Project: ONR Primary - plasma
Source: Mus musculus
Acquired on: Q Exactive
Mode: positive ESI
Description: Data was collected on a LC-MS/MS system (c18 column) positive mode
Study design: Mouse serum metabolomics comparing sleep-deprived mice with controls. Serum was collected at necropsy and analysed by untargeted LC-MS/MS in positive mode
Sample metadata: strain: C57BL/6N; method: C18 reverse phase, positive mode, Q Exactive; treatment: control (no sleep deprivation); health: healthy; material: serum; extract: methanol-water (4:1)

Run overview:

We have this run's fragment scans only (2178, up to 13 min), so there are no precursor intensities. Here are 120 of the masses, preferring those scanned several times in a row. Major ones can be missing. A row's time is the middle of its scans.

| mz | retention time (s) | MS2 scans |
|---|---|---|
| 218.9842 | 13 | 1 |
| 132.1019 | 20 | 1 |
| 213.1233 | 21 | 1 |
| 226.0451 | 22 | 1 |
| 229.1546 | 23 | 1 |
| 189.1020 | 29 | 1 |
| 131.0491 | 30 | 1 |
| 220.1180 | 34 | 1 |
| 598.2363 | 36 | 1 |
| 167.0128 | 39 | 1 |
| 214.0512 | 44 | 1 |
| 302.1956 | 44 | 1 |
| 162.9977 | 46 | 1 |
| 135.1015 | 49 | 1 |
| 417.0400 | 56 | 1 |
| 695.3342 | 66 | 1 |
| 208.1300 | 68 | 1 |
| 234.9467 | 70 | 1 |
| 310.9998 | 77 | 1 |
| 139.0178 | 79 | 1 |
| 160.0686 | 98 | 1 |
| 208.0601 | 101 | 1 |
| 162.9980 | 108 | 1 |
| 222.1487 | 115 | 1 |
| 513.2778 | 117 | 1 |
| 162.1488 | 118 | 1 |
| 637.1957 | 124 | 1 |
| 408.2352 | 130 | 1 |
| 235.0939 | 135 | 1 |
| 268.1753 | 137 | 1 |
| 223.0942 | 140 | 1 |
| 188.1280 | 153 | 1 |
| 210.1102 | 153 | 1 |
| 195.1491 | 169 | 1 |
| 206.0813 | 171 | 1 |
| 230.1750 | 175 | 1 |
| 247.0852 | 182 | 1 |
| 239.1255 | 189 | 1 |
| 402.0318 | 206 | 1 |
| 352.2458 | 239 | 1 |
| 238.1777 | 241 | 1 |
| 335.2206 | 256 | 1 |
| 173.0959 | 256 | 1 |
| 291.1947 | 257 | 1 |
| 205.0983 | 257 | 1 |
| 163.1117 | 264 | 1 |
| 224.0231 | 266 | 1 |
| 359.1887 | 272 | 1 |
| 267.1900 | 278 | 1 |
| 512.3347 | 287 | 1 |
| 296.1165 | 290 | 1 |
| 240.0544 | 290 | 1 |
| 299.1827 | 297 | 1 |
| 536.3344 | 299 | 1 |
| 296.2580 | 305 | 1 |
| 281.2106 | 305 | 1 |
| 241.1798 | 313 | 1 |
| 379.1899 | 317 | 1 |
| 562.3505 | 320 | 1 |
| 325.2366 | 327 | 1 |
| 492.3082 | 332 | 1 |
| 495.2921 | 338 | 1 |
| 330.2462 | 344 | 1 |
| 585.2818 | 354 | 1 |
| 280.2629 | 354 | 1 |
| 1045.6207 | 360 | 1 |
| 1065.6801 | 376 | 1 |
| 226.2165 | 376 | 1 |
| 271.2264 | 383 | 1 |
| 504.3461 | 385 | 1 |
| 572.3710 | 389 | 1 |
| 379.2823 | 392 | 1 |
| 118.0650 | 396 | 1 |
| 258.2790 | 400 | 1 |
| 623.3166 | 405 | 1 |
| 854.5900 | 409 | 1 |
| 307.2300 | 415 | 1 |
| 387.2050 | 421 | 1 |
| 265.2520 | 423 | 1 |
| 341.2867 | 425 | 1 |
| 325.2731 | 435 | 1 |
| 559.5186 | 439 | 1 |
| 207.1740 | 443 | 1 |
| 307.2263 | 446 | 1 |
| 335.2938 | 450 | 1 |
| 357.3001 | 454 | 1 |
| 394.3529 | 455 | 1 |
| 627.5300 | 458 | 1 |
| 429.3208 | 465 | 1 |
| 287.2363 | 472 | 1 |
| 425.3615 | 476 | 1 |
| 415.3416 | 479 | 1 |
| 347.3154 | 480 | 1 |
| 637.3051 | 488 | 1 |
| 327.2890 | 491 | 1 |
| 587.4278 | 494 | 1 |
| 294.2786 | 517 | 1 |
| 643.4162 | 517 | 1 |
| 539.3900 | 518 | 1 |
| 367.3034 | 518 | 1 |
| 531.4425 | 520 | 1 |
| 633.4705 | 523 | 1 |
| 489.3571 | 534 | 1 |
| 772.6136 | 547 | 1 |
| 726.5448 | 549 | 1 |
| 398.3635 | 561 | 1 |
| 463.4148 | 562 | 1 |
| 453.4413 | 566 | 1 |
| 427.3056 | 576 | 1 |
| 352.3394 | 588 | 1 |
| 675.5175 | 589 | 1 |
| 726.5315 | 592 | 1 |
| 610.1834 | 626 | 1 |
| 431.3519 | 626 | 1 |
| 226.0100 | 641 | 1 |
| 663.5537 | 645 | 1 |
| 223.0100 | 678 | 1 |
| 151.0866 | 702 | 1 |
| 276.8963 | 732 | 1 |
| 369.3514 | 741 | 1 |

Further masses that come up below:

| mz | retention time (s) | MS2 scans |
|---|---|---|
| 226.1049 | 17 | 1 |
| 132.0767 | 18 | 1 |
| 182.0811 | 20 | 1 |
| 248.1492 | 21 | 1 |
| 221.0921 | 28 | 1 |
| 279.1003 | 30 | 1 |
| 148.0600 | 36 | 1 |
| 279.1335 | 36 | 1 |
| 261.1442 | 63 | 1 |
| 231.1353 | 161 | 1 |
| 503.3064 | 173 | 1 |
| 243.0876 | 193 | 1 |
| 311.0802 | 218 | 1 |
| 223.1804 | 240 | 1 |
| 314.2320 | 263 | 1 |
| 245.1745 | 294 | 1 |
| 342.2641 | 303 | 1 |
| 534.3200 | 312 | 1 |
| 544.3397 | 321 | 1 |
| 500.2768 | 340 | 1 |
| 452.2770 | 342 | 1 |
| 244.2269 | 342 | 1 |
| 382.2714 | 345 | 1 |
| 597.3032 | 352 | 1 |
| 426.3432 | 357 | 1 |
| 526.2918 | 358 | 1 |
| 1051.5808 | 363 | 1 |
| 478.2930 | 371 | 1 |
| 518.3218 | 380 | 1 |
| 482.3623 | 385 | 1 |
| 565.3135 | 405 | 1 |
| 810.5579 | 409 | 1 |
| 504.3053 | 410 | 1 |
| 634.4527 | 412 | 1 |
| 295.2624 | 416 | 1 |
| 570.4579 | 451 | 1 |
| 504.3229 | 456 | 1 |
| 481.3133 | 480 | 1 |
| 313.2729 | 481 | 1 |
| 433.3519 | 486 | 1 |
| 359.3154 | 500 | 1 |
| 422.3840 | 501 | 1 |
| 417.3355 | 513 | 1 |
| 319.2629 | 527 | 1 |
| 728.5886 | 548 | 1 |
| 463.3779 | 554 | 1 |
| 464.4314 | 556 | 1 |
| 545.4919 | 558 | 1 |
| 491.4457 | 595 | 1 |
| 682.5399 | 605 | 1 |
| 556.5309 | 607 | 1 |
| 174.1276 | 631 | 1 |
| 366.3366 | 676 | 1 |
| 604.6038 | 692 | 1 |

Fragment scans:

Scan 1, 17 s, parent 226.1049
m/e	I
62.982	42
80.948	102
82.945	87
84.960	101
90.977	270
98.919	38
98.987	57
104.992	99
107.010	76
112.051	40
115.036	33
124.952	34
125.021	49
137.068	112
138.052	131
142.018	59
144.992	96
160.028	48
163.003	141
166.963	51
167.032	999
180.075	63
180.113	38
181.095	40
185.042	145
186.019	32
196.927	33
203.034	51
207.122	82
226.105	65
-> [M+Na]+ of C9H17NO4; a weak lead is Acetylcarnitine, CC(=O)OC(CC(=O)O)C[N+](C)(C)C or something close to it.
Ranked candidates: Acetylcarnitine, CC(=O)OC(CC(=O)O)C[N+](C)(C)C as [M+Na]+: 0.44 | (2-acetyloxy-1-carboxypropyl)-trimethylazanium, CC(=O)OC(C)C(C(=O)[O-])[N+](C)(C)C as [M+Na]+: 0.04 | other: 0.52
Peaks: 107.010 = C4H4NaO2+ | 125.021 = C4H6NaO3+ | 138.052 = C5H9NNaO2+ (C4H8O2 lost) | 167.032 = C6H8NaO4+ (C3H9N lost) | 226.105 = C9H17NNaO4+ (precursor)

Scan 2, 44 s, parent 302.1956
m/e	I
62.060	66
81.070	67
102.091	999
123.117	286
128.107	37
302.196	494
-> [M+H]+ of C15H27NO5; best candidate, uncertain: CC1(C)CC(OC(=O)CCC(=O)O)CC(C)(C)N1CCO.
Ranked candidates for C15H27NO5 [M+H]+: CC1(C)CC(OC(=O)CCC(=O)O)CC(C)(C)N1CCO: 0.66 | CC1(C)CC(O)CC(C)(C)N1CCOC(=O)CCC(=O)O: 0.05 | CCON1C(C)(C)CC(OC(=O)CCC(=O)O)CC1(C)C: 0.04 | CC(O)N1C(C)(C)CC(OC(=O)CCC(=O)O)CC1(C)C: 0.03 | other: 0.22
Peaks: 62.060 = C2H8NO+ | 81.070 = C6H9+ | 102.091 = C5H12NO+ | 123.117 = C9H15+ | 302.196 = C15H28NO5+ (precursor)

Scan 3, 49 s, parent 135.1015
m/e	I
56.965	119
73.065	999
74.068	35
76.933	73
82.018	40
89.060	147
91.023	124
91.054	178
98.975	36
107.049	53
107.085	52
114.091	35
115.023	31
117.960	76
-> Likely 2-(2-Ethoxyethoxy)ethanol, CCOCCOCCO (C6H14O3, [M+H]+). This scan alone may not settle the call.
Ranked candidates for C6H14O3 [M+H]+: 2-(2-Ethoxyethoxy)ethanol, CCOCCOCCO: 0.74 | other: 0.26
Peaks: 73.065 = C4H9O+ (C2H6O2 lost) | 89.060 = C4H9O2+ (C2H6O lost)

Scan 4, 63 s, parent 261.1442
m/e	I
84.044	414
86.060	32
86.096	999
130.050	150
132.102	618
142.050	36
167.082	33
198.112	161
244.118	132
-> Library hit: gamma-Glutamylleucine; C11H20N2O5; [M+H]+; C(C)(C)CC(N=C(O)CCC(N)C(=O)O)C(=O)O. No standard was run, so an isomer is possible.
Peaks: 84.044 = C4H6NO+ | 86.060 = C4H8NO+ | 86.096 = C5H12N+ | 130.050 = C5H8NO3+ | 132.102 = C6H14NO2+ | 142.050 = C6H8NO3+ | 198.112 = C10H16NO3+ (CH5NO2 lost) | 244.118 = C11H18NO5+ (NH3 lost)

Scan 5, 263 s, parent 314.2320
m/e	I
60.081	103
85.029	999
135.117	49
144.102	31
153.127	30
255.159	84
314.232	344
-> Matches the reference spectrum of CAR 10:1: C17H32NO4, ion [M]+.
Peaks: 60.081 = C3H10N+ | 85.029 = C4H5O2+ | 135.117 = C10H15+ | 153.127 = C10H17O+ | 255.159 = C14H23O4+ (C3H9N lost) | 314.232 = C17H32NO4+ (precursor)

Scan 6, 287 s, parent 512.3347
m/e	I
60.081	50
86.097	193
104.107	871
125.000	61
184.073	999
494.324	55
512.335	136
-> A weak lead: LPC 16:0;O, C24H50NO8P, [M+H]+.
Peaks: 60.081 = C3H10N+ | 86.097 = C5H12N+ | 104.107 = C5H14NO+ | 125.000 = C2H6O4P+ | 184.073 = C5H15NO4P+ | 494.324 = C24H49NO7P+ (H2O lost) | 512.335 = C24H51NO8P+ (precursor)

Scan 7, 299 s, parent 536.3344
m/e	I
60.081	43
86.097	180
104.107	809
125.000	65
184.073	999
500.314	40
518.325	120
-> A weak lead: LPC 18:2;O, C26H50NO8P, [M+H]+.
Peaks: 60.081 = C3H10N+ | 86.097 = C5H12N+ | 104.107 = C5H14NO+ | 125.000 = C2H6O4P+ | 184.073 = C5H15NO4P+ | 500.314 = C26H47NO6P+ (2 H2O lost) | 518.325 = C26H49NO7P+ (H2O lost)

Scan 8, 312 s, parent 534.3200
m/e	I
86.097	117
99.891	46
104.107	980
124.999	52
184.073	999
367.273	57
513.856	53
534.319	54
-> Likely the lipid PC 18:2 (C26H48NO8P, [M+H]+).
Peaks: 86.097 = C5H12N+ | 104.107 = C5H14NO+ | 124.999 = C2H6O4P+ | 184.073 = C5H15NO4P+ | 534.319 = C26H49NO8P+ (precursor)

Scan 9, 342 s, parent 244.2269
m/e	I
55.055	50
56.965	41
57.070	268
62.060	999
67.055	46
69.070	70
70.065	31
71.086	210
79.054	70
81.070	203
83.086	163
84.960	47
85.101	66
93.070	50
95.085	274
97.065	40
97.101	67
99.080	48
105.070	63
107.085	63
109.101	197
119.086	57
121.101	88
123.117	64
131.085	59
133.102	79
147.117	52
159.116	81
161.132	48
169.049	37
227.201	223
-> Fragments are those of a N-acylethanolamine. Mass fits NAE 12:0, C14H29NO2, as [M+H]+.
Peaks: 55.055 = C4H7+ | 57.070 = C4H9+ | 62.060 = C2H8NO+ | 67.055 = C5H7+ | 69.070 = C5H9+ | 71.086 = C5H11+ | 79.054 = C6H7+ | 81.070 = C6H9+ | 83.086 = C6H11+ | 85.101 = C6H13+ | 93.070 = C7H9+ | 95.085 = C7H11+ | 97.065 = C6H9O+ | 97.101 = C7H13+ | 99.080 = C6H11O+ | 105.070 = C8H9+ | 107.085 = C8H11+ | 109.101 = C8H13+ | 119.086 = C9H11+ | 121.101 = C9H13+ | 123.117 = C9H15+ | 133.102 = C10H13+ | 227.201 = C14H27O2+ (NH3 lost)

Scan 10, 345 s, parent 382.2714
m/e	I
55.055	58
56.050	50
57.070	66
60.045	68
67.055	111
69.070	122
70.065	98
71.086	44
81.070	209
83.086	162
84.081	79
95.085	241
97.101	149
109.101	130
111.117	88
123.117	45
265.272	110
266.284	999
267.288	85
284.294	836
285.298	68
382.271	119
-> [M+H]+ of SPBP 18:0;O2, C18H40NO5P.
Peaks: 55.055 = C4H7+ | 56.050 = C3H6N+ | 57.070 = C4H9+ | 60.045 = C2H6NO+ | 67.055 = C5H7+ | 69.070 = C5H9+ | 70.065 = C4H8N+ | 71.086 = C5H11+ | 81.070 = C6H9+ | 83.086 = C6H11+ | 84.081 = C5H10N+ | 95.085 = C7H11+ | 97.101 = C7H13+ | 109.101 = C8H13+ | 111.117 = C8H15+ | 123.117 = C9H15+ | 284.294 = C18H38NO+ (H3PO4 lost) | 382.271 = C18H41NO5P+ (precursor)

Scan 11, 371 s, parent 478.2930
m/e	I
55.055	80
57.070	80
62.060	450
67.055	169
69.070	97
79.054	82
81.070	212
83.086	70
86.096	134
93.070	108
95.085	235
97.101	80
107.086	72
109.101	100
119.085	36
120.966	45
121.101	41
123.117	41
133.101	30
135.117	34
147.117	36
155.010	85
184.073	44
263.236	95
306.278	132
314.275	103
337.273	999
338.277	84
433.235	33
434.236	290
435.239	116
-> lysophosphatidylethanolamine; LPE 18:2; C23H44NO7P; [M+H]+.
Peaks: 55.055 = C4H7+ | 57.070 = C4H9+ | 62.060 = C2H8NO+ | 67.055 = C5H7+ | 69.070 = C5H9+ | 79.054 = C6H7+ | 81.070 = C6H9+ | 83.086 = C6H11+ | 93.070 = C7H9+ | 95.085 = C7H11+ | 97.101 = C7H13+ | 107.086 = C8H11+ | 109.101 = C8H13+ | 121.101 = C9H13+ | 123.117 = C9H15+ | 155.010 = C3H8O5P+ | 263.236 = C18H31O+ | 306.278 = C20H36NO+ | 337.273 = C21H37O3+

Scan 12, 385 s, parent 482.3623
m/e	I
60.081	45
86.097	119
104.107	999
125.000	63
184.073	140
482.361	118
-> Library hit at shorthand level: LPC O-16:0 | C24H52NO6P | [M+H]+.
Peaks: 60.081 = C3H10N+ | 86.097 = C5H12N+ | 104.107 = C5H14NO+ | 125.000 = C2H6O4P+ | 184.073 = C5H15NO4P+ | 482.361 = C24H53NO6P+ (precursor)

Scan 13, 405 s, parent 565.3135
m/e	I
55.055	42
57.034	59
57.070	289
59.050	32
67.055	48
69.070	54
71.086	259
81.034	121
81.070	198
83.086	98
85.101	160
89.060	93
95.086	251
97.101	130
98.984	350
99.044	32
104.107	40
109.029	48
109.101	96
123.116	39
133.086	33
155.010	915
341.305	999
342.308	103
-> Likely the lipid LPI 18:0 (C27H53O12P, [M+H-2H2O]+).
Peaks: 55.055 = C4H7+ | 57.034 = C3H5O+ | 57.070 = C4H9+ | 67.055 = C5H7+ | 69.070 = C5H9+ | 71.086 = C5H11+ | 81.034 = C5H5O+ | 81.070 = C6H9+ | 83.086 = C6H11+ | 85.101 = C6H13+ | 89.060 = C4H9O2+ | 95.086 = C7H11+ | 97.101 = C7H13+ | 98.984 = H4O4P+ | 109.029 = C6H5O2+ | 109.101 = C8H13+ | 155.010 = C3H8O5P+ | 341.305 = C21H41O3+

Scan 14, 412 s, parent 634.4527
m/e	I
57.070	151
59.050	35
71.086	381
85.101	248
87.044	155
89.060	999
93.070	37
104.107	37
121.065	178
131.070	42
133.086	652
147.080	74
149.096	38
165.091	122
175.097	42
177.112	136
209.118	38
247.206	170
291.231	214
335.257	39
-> [M+NH4]+, C33H60O10, CCCCCCCCCc1ccc(OCCOCCOCCOCCOCCOCCOCCOCCOCCO)cc1, Nonoxynol-9 [level 2].
Peaks: 57.070 = C4H9+ | 71.086 = C5H11+ | 85.101 = C6H13+ | 87.044 = C4H7O2+ | 89.060 = C4H9O2+ | 93.070 = C7H9+ | 121.065 = C8H9O+ | 131.070 = C6H11O3+ | 133.086 = C6H13O3+ | 147.080 = C10H11O+ | 149.096 = C10H13O+ | 165.091 = C10H13O2+ | 175.097 = C8H15O4+ | 177.112 = C8H17O4+ | 209.118 = C12H17O3+ | 247.206 = C17H27O+ | 291.231 = C19H31O2+ | 335.257 = C21H35O3+

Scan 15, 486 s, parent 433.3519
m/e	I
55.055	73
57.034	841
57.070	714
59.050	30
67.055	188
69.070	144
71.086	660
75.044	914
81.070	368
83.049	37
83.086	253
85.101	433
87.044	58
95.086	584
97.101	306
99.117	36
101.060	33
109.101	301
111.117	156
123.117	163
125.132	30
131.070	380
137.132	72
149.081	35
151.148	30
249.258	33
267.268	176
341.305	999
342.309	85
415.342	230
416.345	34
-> [M+H]+ of C24H48O6; a weak lead is 3-(2,3-Dihydroxypropoxy)-2-hydroxypropyl stearate, CCCCCCCCCCCCCCCCCC(=O)OCC(O)COCC(O)CO or something close to it.
Peaks: 55.055 = C4H7+ | 57.034 = C3H5O+ | 57.070 = C4H9+ | 67.055 = C5H7+ | 69.070 = C5H9+ | 71.086 = C5H11+ | 75.044 = C3H7O2+ | 81.070 = C6H9+ | 83.086 = C6H11+ | 85.101 = C6H13+ | 87.044 = C4H7O2+ | 95.086 = C7H11+ | 97.101 = C7H13+ | 109.101 = C8H13+ | 111.117 = C8H15+ | 123.117 = C9H15+ | 131.070 = C6H11O3+ | 137.132 = C10H17+ | 267.268 = C18H35O+ | 341.305 = C21H41O3+ (C3H8O3 lost) | 415.342 = C24H47O5+ (H2O lost)

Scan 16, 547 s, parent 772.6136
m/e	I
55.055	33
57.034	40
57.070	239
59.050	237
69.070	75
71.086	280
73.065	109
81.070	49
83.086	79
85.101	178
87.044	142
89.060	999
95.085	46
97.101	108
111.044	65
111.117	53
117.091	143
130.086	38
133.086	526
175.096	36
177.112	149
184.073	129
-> [M+NH4]+ of C40H82O12; a weak lead is CCCCCCCCCCCCCCCCCCOCCOCCOCCOCCOCCOCCOCCOCCOCCOCCOCCO or something close to it. Likely class: Organooxygen compounds.
Peaks: 57.070 = C4H9+ | 59.050 = C3H7O+ | 69.070 = C5H9+ | 71.086 = C5H11+ | 73.065 = C4H9O+ | 81.070 = C6H9+ | 83.086 = C6H11+ | 85.101 = C6H13+ | 87.044 = C4H7O2+ | 89.060 = C4H9O2+ | 95.085 = C7H11+ | 97.101 = C7H13+ | 111.044 = C6H7O2+ | 111.117 = C8H15+ | 117.091 = C6H13O2+ | 133.086 = C6H13O3+ | 177.112 = C8H17O4+

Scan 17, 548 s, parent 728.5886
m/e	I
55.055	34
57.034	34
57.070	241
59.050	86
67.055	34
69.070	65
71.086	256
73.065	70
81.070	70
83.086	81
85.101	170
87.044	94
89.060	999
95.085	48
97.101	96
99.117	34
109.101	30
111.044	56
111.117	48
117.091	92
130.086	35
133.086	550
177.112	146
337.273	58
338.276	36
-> [M+NH4]+ of C38H78O11; a weak lead is CCCCCCCCCCCCCCCCCCOCCOCCOCCOCCOCCOCCOCCOCCOCCOCCO or something close to it.
Peaks: 57.070 = C4H9+ | 59.050 = C3H7O+ | 69.070 = C5H9+ | 71.086 = C5H11+ | 73.065 = C4H9O+ | 81.070 = C6H9+ | 83.086 = C6H11+ | 85.101 = C6H13+ | 87.044 = C4H7O2+ | 95.085 = C7H11+ | 97.101 = C7H13+ | 111.044 = C6H7O2+ | 111.117 = C8H15+ | 117.091 = C6H13O2+ | 337.273 = C21H37O3+

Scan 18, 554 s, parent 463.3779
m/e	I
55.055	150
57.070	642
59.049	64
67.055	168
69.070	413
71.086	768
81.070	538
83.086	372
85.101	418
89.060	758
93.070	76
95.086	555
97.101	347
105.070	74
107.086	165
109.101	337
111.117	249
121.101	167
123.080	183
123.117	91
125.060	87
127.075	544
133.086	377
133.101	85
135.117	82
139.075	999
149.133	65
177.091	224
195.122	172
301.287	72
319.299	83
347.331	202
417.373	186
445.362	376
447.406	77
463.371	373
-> A weak lead: MG 26:4, C29H50O4, [M+H]+.
Peaks: 55.055 = C4H7+ | 57.070 = C4H9+ | 59.049 = C3H7O+ | 67.055 = C5H7+ | 69.070 = C5H9+ | 71.086 = C5H11+ | 81.070 = C6H9+ | 83.086 = C6H11+ | 85.101 = C6H13+ | 93.070 = C7H9+ | 95.086 = C7H11+ | 97.101 = C7H13+ | 105.070 = C8H9+ | 107.086 = C8H11+ | 109.101 = C8H13+ | 111.117 = C8H15+ | 121.101 = C9H13+ | 123.080 = C8H11O+ | 123.117 = C9H15+ | 125.060 = C7H9O2+ | 127.075 = C7H11O2+ | 133.101 = C10H13+ | 135.117 = C10H15+ | 139.075 = C8H11O2+ | 149.133 = C11H17+ | 177.091 = C11H13O2+ | 319.299 = C22H39O+ | 347.331 = C24H43O+ | 417.373 = C28H49O2+ (CH2O2 lost)

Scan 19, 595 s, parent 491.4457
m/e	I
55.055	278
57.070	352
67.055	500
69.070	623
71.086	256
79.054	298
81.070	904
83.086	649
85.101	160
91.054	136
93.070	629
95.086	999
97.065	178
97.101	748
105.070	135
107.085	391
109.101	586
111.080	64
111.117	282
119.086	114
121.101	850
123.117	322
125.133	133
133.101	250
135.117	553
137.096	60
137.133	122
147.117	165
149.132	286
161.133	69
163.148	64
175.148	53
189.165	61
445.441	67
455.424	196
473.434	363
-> A weak lead: FA 32:3;O, C32H58O3, [M+H]+.
Peaks: 55.055 = C4H7+ | 57.070 = C4H9+ | 67.055 = C5H7+ | 69.070 = C5H9+ | 71.086 = C5H11+ | 79.054 = C6H7+ | 81.070 = C6H9+ | 83.086 = C6H11+ | 85.101 = C6H13+ | 91.054 = C7H7+ | 93.070 = C7H9+ | 95.086 = C7H11+ | 97.065 = C6H9O+ | 97.101 = C7H13+ | 105.070 = C8H9+ | 107.085 = C8H11+ | 109.101 = C8H13+ | 111.080 = C7H11O+ | 111.117 = C8H15+ | 119.086 = C9H11+ | 121.101 = C9H13+ | 123.117 = C9H15+ | 125.133 = C9H17+ | 133.101 = C10H13+ | 135.117 = C10H15+ | 137.096 = C9H13O+ | 137.133 = C10H17+ | 147.117 = C11H15+ | 149.132 = C11H17+ | 161.133 = C12H17+ | 163.148 = C12H19+ | 175.148 = C13H19+ | 189.165 = C14H21+ | 445.441 = C31H57O+ (CH2O2 lost) | 455.424 = C32H55O+ (2 H2O lost) | 473.434 = C32H57O2+ (H2O lost)

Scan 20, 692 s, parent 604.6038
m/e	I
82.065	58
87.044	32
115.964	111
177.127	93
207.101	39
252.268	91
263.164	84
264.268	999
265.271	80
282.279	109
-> Cer 18:1;O2/22:0, C40H79NO3, [M+H-H2O]+; ceramide by its class-specific fragments.
Peaks: 82.065 = C5H8N+ | 177.127 = C12H17O+ | 252.268 = C17H34N+ | 264.268 = C18H34N+ | 282.279 = C18H36NO+

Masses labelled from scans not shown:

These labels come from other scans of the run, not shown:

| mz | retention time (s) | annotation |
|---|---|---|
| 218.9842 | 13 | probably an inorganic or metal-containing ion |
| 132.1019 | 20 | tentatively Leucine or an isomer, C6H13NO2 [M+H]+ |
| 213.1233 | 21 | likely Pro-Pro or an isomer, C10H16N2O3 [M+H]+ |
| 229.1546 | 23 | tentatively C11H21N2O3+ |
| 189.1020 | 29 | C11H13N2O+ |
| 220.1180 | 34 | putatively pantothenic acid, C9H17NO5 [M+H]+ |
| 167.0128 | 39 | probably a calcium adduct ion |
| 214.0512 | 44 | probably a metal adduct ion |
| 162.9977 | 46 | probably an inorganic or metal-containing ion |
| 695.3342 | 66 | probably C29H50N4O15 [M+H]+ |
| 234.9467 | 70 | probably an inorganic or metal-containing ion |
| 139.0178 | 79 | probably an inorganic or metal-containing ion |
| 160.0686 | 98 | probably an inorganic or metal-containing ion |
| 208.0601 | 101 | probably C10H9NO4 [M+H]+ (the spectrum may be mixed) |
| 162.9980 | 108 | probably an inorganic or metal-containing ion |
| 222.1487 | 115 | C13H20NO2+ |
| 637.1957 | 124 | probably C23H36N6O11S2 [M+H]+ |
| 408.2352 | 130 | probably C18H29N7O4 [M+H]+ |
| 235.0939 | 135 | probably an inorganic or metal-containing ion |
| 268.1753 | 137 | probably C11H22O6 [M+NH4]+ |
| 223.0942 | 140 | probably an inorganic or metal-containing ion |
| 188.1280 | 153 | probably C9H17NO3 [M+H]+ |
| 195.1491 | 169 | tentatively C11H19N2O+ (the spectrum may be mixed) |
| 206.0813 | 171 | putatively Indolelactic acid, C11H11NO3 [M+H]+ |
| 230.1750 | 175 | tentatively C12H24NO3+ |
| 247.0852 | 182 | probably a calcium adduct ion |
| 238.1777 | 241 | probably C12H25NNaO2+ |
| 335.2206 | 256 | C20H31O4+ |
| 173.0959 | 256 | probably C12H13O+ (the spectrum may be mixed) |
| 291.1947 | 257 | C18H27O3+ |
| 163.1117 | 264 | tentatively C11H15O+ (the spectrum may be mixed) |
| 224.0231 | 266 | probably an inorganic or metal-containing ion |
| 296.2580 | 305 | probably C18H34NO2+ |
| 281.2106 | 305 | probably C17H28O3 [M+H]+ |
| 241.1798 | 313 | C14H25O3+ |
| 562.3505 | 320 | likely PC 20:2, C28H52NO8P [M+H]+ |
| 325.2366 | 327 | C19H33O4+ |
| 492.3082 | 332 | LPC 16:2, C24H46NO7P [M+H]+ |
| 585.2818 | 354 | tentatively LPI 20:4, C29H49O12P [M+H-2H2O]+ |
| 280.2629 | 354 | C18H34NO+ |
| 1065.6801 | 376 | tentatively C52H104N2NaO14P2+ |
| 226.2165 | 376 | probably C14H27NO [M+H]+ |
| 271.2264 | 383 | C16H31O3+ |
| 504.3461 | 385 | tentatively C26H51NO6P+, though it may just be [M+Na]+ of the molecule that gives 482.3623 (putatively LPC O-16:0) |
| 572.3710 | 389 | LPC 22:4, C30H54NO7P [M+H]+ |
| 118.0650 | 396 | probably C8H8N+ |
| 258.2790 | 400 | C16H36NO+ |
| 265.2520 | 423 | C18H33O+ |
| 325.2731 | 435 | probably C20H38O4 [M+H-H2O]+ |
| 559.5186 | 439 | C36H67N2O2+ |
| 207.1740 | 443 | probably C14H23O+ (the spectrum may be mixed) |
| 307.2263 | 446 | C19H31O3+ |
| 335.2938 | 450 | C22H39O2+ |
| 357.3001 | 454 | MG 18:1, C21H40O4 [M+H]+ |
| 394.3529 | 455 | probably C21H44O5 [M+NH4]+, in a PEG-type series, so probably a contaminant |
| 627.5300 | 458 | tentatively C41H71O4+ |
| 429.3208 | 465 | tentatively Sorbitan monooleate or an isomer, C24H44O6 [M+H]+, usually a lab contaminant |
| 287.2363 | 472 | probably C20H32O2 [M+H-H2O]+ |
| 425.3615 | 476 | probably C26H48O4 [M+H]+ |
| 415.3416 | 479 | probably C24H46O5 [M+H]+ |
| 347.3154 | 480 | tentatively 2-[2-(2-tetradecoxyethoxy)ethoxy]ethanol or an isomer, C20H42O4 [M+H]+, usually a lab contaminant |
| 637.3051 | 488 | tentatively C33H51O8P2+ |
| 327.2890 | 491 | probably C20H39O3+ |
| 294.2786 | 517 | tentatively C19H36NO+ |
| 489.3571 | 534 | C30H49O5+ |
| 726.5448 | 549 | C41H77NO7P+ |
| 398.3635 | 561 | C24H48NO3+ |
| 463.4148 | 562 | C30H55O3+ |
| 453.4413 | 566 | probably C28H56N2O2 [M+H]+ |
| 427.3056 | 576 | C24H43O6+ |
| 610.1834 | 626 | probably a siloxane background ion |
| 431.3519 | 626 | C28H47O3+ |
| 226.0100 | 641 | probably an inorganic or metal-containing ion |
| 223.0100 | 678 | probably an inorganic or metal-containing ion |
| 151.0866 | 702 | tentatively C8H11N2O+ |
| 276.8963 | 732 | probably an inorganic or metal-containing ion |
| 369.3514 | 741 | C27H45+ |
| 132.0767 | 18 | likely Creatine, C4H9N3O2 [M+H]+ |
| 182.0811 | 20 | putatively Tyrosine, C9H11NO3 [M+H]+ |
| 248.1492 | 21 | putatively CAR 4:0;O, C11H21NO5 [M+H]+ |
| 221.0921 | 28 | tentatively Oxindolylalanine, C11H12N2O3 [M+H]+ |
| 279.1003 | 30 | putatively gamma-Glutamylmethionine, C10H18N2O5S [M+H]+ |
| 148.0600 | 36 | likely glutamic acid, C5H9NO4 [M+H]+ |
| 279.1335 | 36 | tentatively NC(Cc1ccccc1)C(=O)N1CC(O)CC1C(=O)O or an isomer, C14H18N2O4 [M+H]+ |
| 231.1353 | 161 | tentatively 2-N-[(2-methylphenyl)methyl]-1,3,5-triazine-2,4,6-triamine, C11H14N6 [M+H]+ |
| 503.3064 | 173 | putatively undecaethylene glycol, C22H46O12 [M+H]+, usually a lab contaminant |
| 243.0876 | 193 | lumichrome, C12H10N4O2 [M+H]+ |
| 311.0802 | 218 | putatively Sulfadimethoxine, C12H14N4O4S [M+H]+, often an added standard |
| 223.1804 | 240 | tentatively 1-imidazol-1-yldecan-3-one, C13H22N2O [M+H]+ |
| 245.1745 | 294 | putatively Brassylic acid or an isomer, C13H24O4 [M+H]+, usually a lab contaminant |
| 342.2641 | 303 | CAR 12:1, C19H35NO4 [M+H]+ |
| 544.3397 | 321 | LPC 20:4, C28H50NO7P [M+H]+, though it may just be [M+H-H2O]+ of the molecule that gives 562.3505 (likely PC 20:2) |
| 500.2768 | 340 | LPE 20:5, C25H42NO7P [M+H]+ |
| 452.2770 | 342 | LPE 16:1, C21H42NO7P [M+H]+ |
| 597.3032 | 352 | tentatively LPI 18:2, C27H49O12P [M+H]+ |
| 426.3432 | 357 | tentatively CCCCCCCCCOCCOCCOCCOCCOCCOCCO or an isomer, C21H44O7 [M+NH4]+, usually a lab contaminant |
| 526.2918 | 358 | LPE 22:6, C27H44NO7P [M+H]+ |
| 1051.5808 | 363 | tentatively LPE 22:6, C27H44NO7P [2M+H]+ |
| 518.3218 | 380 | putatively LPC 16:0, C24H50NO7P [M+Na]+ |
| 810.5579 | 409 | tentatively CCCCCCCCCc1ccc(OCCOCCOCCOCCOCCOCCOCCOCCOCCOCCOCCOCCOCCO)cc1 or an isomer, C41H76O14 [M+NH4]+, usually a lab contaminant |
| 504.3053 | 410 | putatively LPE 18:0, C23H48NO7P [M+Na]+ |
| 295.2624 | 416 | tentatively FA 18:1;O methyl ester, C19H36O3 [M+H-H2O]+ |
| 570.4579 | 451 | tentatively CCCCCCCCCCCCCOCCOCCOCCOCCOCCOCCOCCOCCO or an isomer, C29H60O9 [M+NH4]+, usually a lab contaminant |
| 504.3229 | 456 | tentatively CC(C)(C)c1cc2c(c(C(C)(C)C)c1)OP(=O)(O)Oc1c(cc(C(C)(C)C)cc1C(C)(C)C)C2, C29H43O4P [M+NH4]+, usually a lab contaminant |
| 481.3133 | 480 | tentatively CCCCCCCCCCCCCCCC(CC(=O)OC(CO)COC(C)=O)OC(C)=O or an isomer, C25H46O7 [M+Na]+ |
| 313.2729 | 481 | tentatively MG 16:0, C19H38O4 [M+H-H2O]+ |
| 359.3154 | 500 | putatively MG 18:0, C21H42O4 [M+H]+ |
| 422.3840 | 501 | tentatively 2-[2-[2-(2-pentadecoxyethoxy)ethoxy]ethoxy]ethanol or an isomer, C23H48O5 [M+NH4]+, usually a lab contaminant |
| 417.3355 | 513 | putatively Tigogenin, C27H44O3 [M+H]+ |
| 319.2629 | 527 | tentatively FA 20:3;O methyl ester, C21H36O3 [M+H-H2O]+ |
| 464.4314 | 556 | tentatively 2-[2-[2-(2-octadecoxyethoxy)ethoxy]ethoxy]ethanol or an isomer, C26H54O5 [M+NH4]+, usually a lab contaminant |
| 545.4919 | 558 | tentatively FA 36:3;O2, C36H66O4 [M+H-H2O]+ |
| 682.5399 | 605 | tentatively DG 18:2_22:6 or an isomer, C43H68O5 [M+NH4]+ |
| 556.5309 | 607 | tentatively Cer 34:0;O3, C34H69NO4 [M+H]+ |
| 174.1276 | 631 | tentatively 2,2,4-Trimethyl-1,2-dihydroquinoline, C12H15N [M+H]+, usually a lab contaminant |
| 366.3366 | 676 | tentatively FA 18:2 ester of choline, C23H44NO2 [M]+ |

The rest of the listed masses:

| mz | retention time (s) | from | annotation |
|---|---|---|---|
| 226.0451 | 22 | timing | probably [M+2Na-H]+ of the molecule that gives 182.0811 (putatively Tyrosine) |
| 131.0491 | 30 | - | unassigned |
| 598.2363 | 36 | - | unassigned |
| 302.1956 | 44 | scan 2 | tentatively CC1(C)CC(OC(=O)CCC(=O)O)CC(C)(C)N1CCO, C15H27NO5 [M+H]+, usually a lab contaminant |
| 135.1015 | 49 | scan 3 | likely 2-(2-Ethoxyethoxy)ethanol, C6H14O3 [M+H]+, usually a lab contaminant |
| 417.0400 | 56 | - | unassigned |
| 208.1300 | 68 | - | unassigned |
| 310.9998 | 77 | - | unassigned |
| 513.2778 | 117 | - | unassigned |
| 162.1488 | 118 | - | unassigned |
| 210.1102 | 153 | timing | probably [M+Na]+ of the molecule that gives 188.1280 (C9H17NO3) |
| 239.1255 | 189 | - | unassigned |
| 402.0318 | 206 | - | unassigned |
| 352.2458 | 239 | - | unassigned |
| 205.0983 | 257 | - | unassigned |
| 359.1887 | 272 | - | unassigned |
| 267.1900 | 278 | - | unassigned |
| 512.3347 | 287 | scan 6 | tentatively LPC 16:0;O, C24H50NO8P [M+H]+ |
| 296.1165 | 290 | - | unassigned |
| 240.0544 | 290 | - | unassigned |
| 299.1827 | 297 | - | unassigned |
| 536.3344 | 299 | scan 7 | tentatively LPC 18:2;O, C26H50NO8P [M+H]+ |
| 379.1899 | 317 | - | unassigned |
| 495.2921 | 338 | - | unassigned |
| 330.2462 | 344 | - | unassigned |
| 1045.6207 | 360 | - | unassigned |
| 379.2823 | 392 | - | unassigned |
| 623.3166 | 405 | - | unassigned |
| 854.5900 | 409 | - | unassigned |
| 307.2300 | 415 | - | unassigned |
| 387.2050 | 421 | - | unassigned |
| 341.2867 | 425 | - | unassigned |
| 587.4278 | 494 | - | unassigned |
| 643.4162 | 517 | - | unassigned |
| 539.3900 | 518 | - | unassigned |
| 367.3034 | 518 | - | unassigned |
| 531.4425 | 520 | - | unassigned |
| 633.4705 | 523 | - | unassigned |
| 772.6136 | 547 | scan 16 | tentatively CCCCCCCCCCCCCCCCCCOCCOCCOCCOCCOCCOCCOCCOCCOCCOCCOCCO or an isomer, C40H82O12 [M+NH4]+, usually a lab contaminant |
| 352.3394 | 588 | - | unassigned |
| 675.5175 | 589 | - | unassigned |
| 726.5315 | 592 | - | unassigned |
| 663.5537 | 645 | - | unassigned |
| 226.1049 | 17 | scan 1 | tentatively Acetylcarnitine or an isomer, C9H17NO4 [M+Na]+ |
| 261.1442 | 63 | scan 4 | putatively gamma-Glutamylleucine or an isomer, C11H20N2O5 [M+H]+ |
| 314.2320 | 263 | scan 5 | putatively CAR 10:1, C17H32NO4 [M]+ |
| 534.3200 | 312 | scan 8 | likely PC 18:2, C26H48NO8P [M+H]+ |
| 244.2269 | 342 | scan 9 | NAE 12:0, C14H29NO2 [M+H]+ |
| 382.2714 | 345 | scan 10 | SPBP 18:0;O2, C18H40NO5P [M+H]+ |
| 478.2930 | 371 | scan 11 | LPE 18:2, C23H44NO7P [M+H]+ |
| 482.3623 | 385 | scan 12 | putatively LPC O-16:0, C24H52NO6P [M+H]+ |
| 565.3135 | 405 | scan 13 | likely LPI 18:0, C27H53O12P [M+H-2H2O]+ |
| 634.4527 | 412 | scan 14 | putatively Nonoxynol-9, C33H60O10 [M+NH4]+, usually a lab contaminant |
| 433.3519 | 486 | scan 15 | tentatively 3-(2,3-Dihydroxypropoxy)-2-hydroxypropyl stearate or an isomer, C24H48O6 [M+H]+, usually a lab contaminant |
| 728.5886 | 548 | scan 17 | tentatively CCCCCCCCCCCCCCCCCCOCCOCCOCCOCCOCCOCCOCCOCCOCCOCCO or an isomer, C38H78O11 [M+NH4]+, usually a lab contaminant |
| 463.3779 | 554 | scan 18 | tentatively MG 26:4, C29H50O4 [M+H]+ |
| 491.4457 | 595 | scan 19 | tentatively FA 32:3;O, C32H58O3 [M+H]+ |
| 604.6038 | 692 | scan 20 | Cer 18:1;O2/22:0, C40H79NO3 [M+H-H2O]+ |

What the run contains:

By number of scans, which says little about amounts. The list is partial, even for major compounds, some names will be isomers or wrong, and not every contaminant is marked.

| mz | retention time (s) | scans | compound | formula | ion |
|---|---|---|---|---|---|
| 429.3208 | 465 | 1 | tentatively Sorbitan monooleate or an isomer, usually a lab contaminant | C24H44O6 | [M+H]+ |
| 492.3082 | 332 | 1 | LPC 16:2 | C24H46NO7P | [M+H]+ |
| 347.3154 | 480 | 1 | tentatively 2-[2-(2-tetradecoxyethoxy)ethoxy]ethanol or an isomer, usually a lab contaminant | C20H42O4 | [M+H]+ |
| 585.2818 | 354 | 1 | tentatively LPI 20:4 | C29H49O12P | [M+H-2H2O]+ |
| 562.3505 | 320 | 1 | likely PC 20:2 | C28H52NO8P | [M+H]+ |
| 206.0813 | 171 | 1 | putatively Indolelactic acid | C11H11NO3 | [M+H]+ |
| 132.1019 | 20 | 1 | tentatively Leucine or an isomer | C6H13NO2 | [M+H]+ |
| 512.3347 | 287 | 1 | tentatively LPC 16:0;O | C24H50NO8P | [M+H]+ |
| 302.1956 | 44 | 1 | tentatively CC1(C)CC(OC(=O)CCC(=O)O)CC(C)(C)N1CCO, usually a lab contaminant | C15H27NO5 | [M+H]+ |
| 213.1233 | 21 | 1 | likely Pro-Pro or an isomer | C10H16N2O3 | [M+H]+ |
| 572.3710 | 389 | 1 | LPC 22:4 | C30H54NO7P | [M+H]+ |
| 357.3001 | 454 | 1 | MG 18:1 | C21H40O4 | [M+H]+ |
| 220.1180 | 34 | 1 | putatively pantothenic acid | C9H17NO5 | [M+H]+ |
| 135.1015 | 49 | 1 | likely 2-(2-Ethoxyethoxy)ethanol, usually a lab contaminant | C6H14O3 | [M+H]+ |
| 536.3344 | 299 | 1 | tentatively LPC 18:2;O | C26H50NO8P | [M+H]+ |
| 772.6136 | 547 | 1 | tentatively CCCCCCCCCCCCCCCCCCOCCOCCOCCOCCOCCOCCOCCOCCOCCOCCOCCO or an isomer, usually a lab contaminant | C40H82O12 | [M+NH4]+ |
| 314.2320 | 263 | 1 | putatively CAR 10:1 | C17H32NO4 | [M]+ |
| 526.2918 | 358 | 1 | LPE 22:6 | C27H44NO7P | [M+H]+ |
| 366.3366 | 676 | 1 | tentatively FA 18:2 ester of choline | C23H44NO2 | [M]+ |
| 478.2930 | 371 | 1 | LPE 18:2 | C23H44NO7P | [M+H]+ |
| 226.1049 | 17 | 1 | tentatively Acetylcarnitine or an isomer | C9H17NO4 | [M+Na]+ |
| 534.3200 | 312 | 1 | likely PC 18:2 | C26H48NO8P | [M+H]+ |
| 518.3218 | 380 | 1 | putatively LPC 16:0 | C24H50NO7P | [M+Na]+ |
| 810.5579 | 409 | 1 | tentatively CCCCCCCCCc1ccc(OCCOCCOCCOCCOCCOCCOCCOCCOCCOCCOCCOCCOCCO)cc1 or an isomer, usually a lab contaminant | C41H76O14 | [M+NH4]+ |
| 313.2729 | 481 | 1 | tentatively MG 16:0 | C19H38O4 | [M+H-H2O]+ |
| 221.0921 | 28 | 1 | tentatively Oxindolylalanine | C11H12N2O3 | [M+H]+ |
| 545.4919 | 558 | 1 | tentatively FA 36:3;O2 | C36H66O4 | [M+H-H2O]+ |
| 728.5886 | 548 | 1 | tentatively CCCCCCCCCCCCCCCCCCOCCOCCOCCOCCOCCOCCOCCOCCOCCOCCO or an isomer, usually a lab contaminant | C38H78O11 | [M+NH4]+ |
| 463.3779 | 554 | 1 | tentatively MG 26:4 | C29H50O4 | [M+H]+ |
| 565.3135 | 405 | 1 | likely LPI 18:0 | C27H53O12P | [M+H-2H2O]+ |
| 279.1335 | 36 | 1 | tentatively NC(Cc1ccccc1)C(=O)N1CC(O)CC1C(=O)O or an isomer | C14H18N2O4 | [M+H]+ |
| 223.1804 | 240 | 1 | tentatively 1-imidazol-1-yldecan-3-one | C13H22N2O | [M+H]+ |
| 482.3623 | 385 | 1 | putatively LPC O-16:0 | C24H52NO6P | [M+H]+ |
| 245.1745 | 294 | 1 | putatively Brassylic acid or an isomer, usually a lab contaminant | C13H24O4 | [M+H]+ |
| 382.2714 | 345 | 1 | SPBP 18:0;O2 | C18H40NO5P | [M+H]+ |
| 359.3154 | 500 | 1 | putatively MG 18:0 | C21H42O4 | [M+H]+ |
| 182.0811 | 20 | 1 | putatively Tyrosine | C9H11NO3 | [M+H]+ |
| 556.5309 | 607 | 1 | tentatively Cer 34:0;O3 | C34H69NO4 | [M+H]+ |
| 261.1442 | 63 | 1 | putatively gamma-Glutamylleucine or an isomer | C11H20N2O5 | [M+H]+ |
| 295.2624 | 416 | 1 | tentatively FA 18:1;O methyl ester | C19H36O3 | [M+H-H2O]+ |
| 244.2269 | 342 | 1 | NAE 12:0 | C14H29NO2 | [M+H]+ |
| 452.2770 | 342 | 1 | LPE 16:1 | C21H42NO7P | [M+H]+ |
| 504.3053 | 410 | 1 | putatively LPE 18:0 | C23H48NO7P | [M+Na]+ |
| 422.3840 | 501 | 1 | tentatively 2-[2-[2-(2-pentadecoxyethoxy)ethoxy]ethoxy]ethanol or an isomer, usually a lab contaminant | C23H48O5 | [M+NH4]+ |
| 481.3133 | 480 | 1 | tentatively CCCCCCCCCCCCCCCC(CC(=O)OC(CO)COC(C)=O)OC(C)=O or an isomer | C25H46O7 | [M+Na]+ |
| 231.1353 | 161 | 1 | tentatively 2-N-[(2-methylphenyl)methyl]-1,3,5-triazine-2,4,6-triamine | C11H14N6 | [M+H]+ |
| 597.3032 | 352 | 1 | tentatively LPI 18:2 | C27H49O12P | [M+H]+ |
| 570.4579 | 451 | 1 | tentatively CCCCCCCCCCCCCOCCOCCOCCOCCOCCOCCOCCOCCO or an isomer, usually a lab contaminant | C29H60O9 | [M+NH4]+ |
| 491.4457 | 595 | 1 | tentatively FA 32:3;O | C32H58O3 | [M+H]+ |
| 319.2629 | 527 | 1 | tentatively FA 20:3;O methyl ester | C21H36O3 | [M+H-H2O]+ |
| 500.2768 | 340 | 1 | LPE 20:5 | C25H42NO7P | [M+H]+ |
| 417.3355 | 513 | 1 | putatively Tigogenin | C27H44O3 | [M+H]+ |
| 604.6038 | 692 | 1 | Cer 18:1;O2/22:0 | C40H79NO3 | [M+H-H2O]+ |
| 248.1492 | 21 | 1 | putatively CAR 4:0;O | C11H21NO5 | [M+H]+ |
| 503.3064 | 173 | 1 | putatively undecaethylene glycol, usually a lab contaminant | C22H46O12 | [M+H]+ |
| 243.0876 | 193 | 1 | lumichrome | C12H10N4O2 | [M+H]+ |
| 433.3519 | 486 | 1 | tentatively 3-(2,3-Dihydroxypropoxy)-2-hydroxypropyl stearate or an isomer, usually a lab contaminant | C24H48O6 | [M+H]+ |
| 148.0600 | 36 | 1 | likely glutamic acid | C5H9NO4 | [M+H]+ |
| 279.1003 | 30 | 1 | putatively gamma-Glutamylmethionine | C10H18N2O5S | [M+H]+ |
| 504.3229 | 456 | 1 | tentatively CC(C)(C)c1cc2c(c(C(C)(C)C)c1)OP(=O)(O)Oc1c(cc(C(C)(C)C)cc1C(C)(C)C)C2, usually a lab contaminant | C29H43O4P | [M+NH4]+ |
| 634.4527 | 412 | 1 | putatively Nonoxynol-9, usually a lab contaminant | C33H60O10 | [M+NH4]+ |
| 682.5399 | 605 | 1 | tentatively DG 18:2_22:6 or an isomer | C43H68O5 | [M+NH4]+ |
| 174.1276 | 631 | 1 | tentatively 2,2,4-Trimethyl-1,2-dihydroquinoline, usually a lab contaminant | C12H15N | [M+H]+ |
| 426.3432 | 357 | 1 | tentatively CCCCCCCCCOCCOCCOCCOCCOCCOCCO or an isomer, usually a lab contaminant | C21H44O7 | [M+NH4]+ |
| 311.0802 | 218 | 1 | putatively Sulfadimethoxine, often an added standard | C12H14N4O4S | [M+H]+ |
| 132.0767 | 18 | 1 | likely Creatine | C4H9N3O2 | [M+H]+ |
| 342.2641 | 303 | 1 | CAR 12:1 | C19H35NO4 | [M+H]+ |
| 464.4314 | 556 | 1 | tentatively 2-[2-[2-(2-octadecoxyethoxy)ethoxy]ethoxy]ethanol or an isomer, usually a lab contaminant | C26H54O5 | [M+NH4]+ |
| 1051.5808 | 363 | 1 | tentatively LPE 22:6 | C27H44NO7P | [2M+H]+ |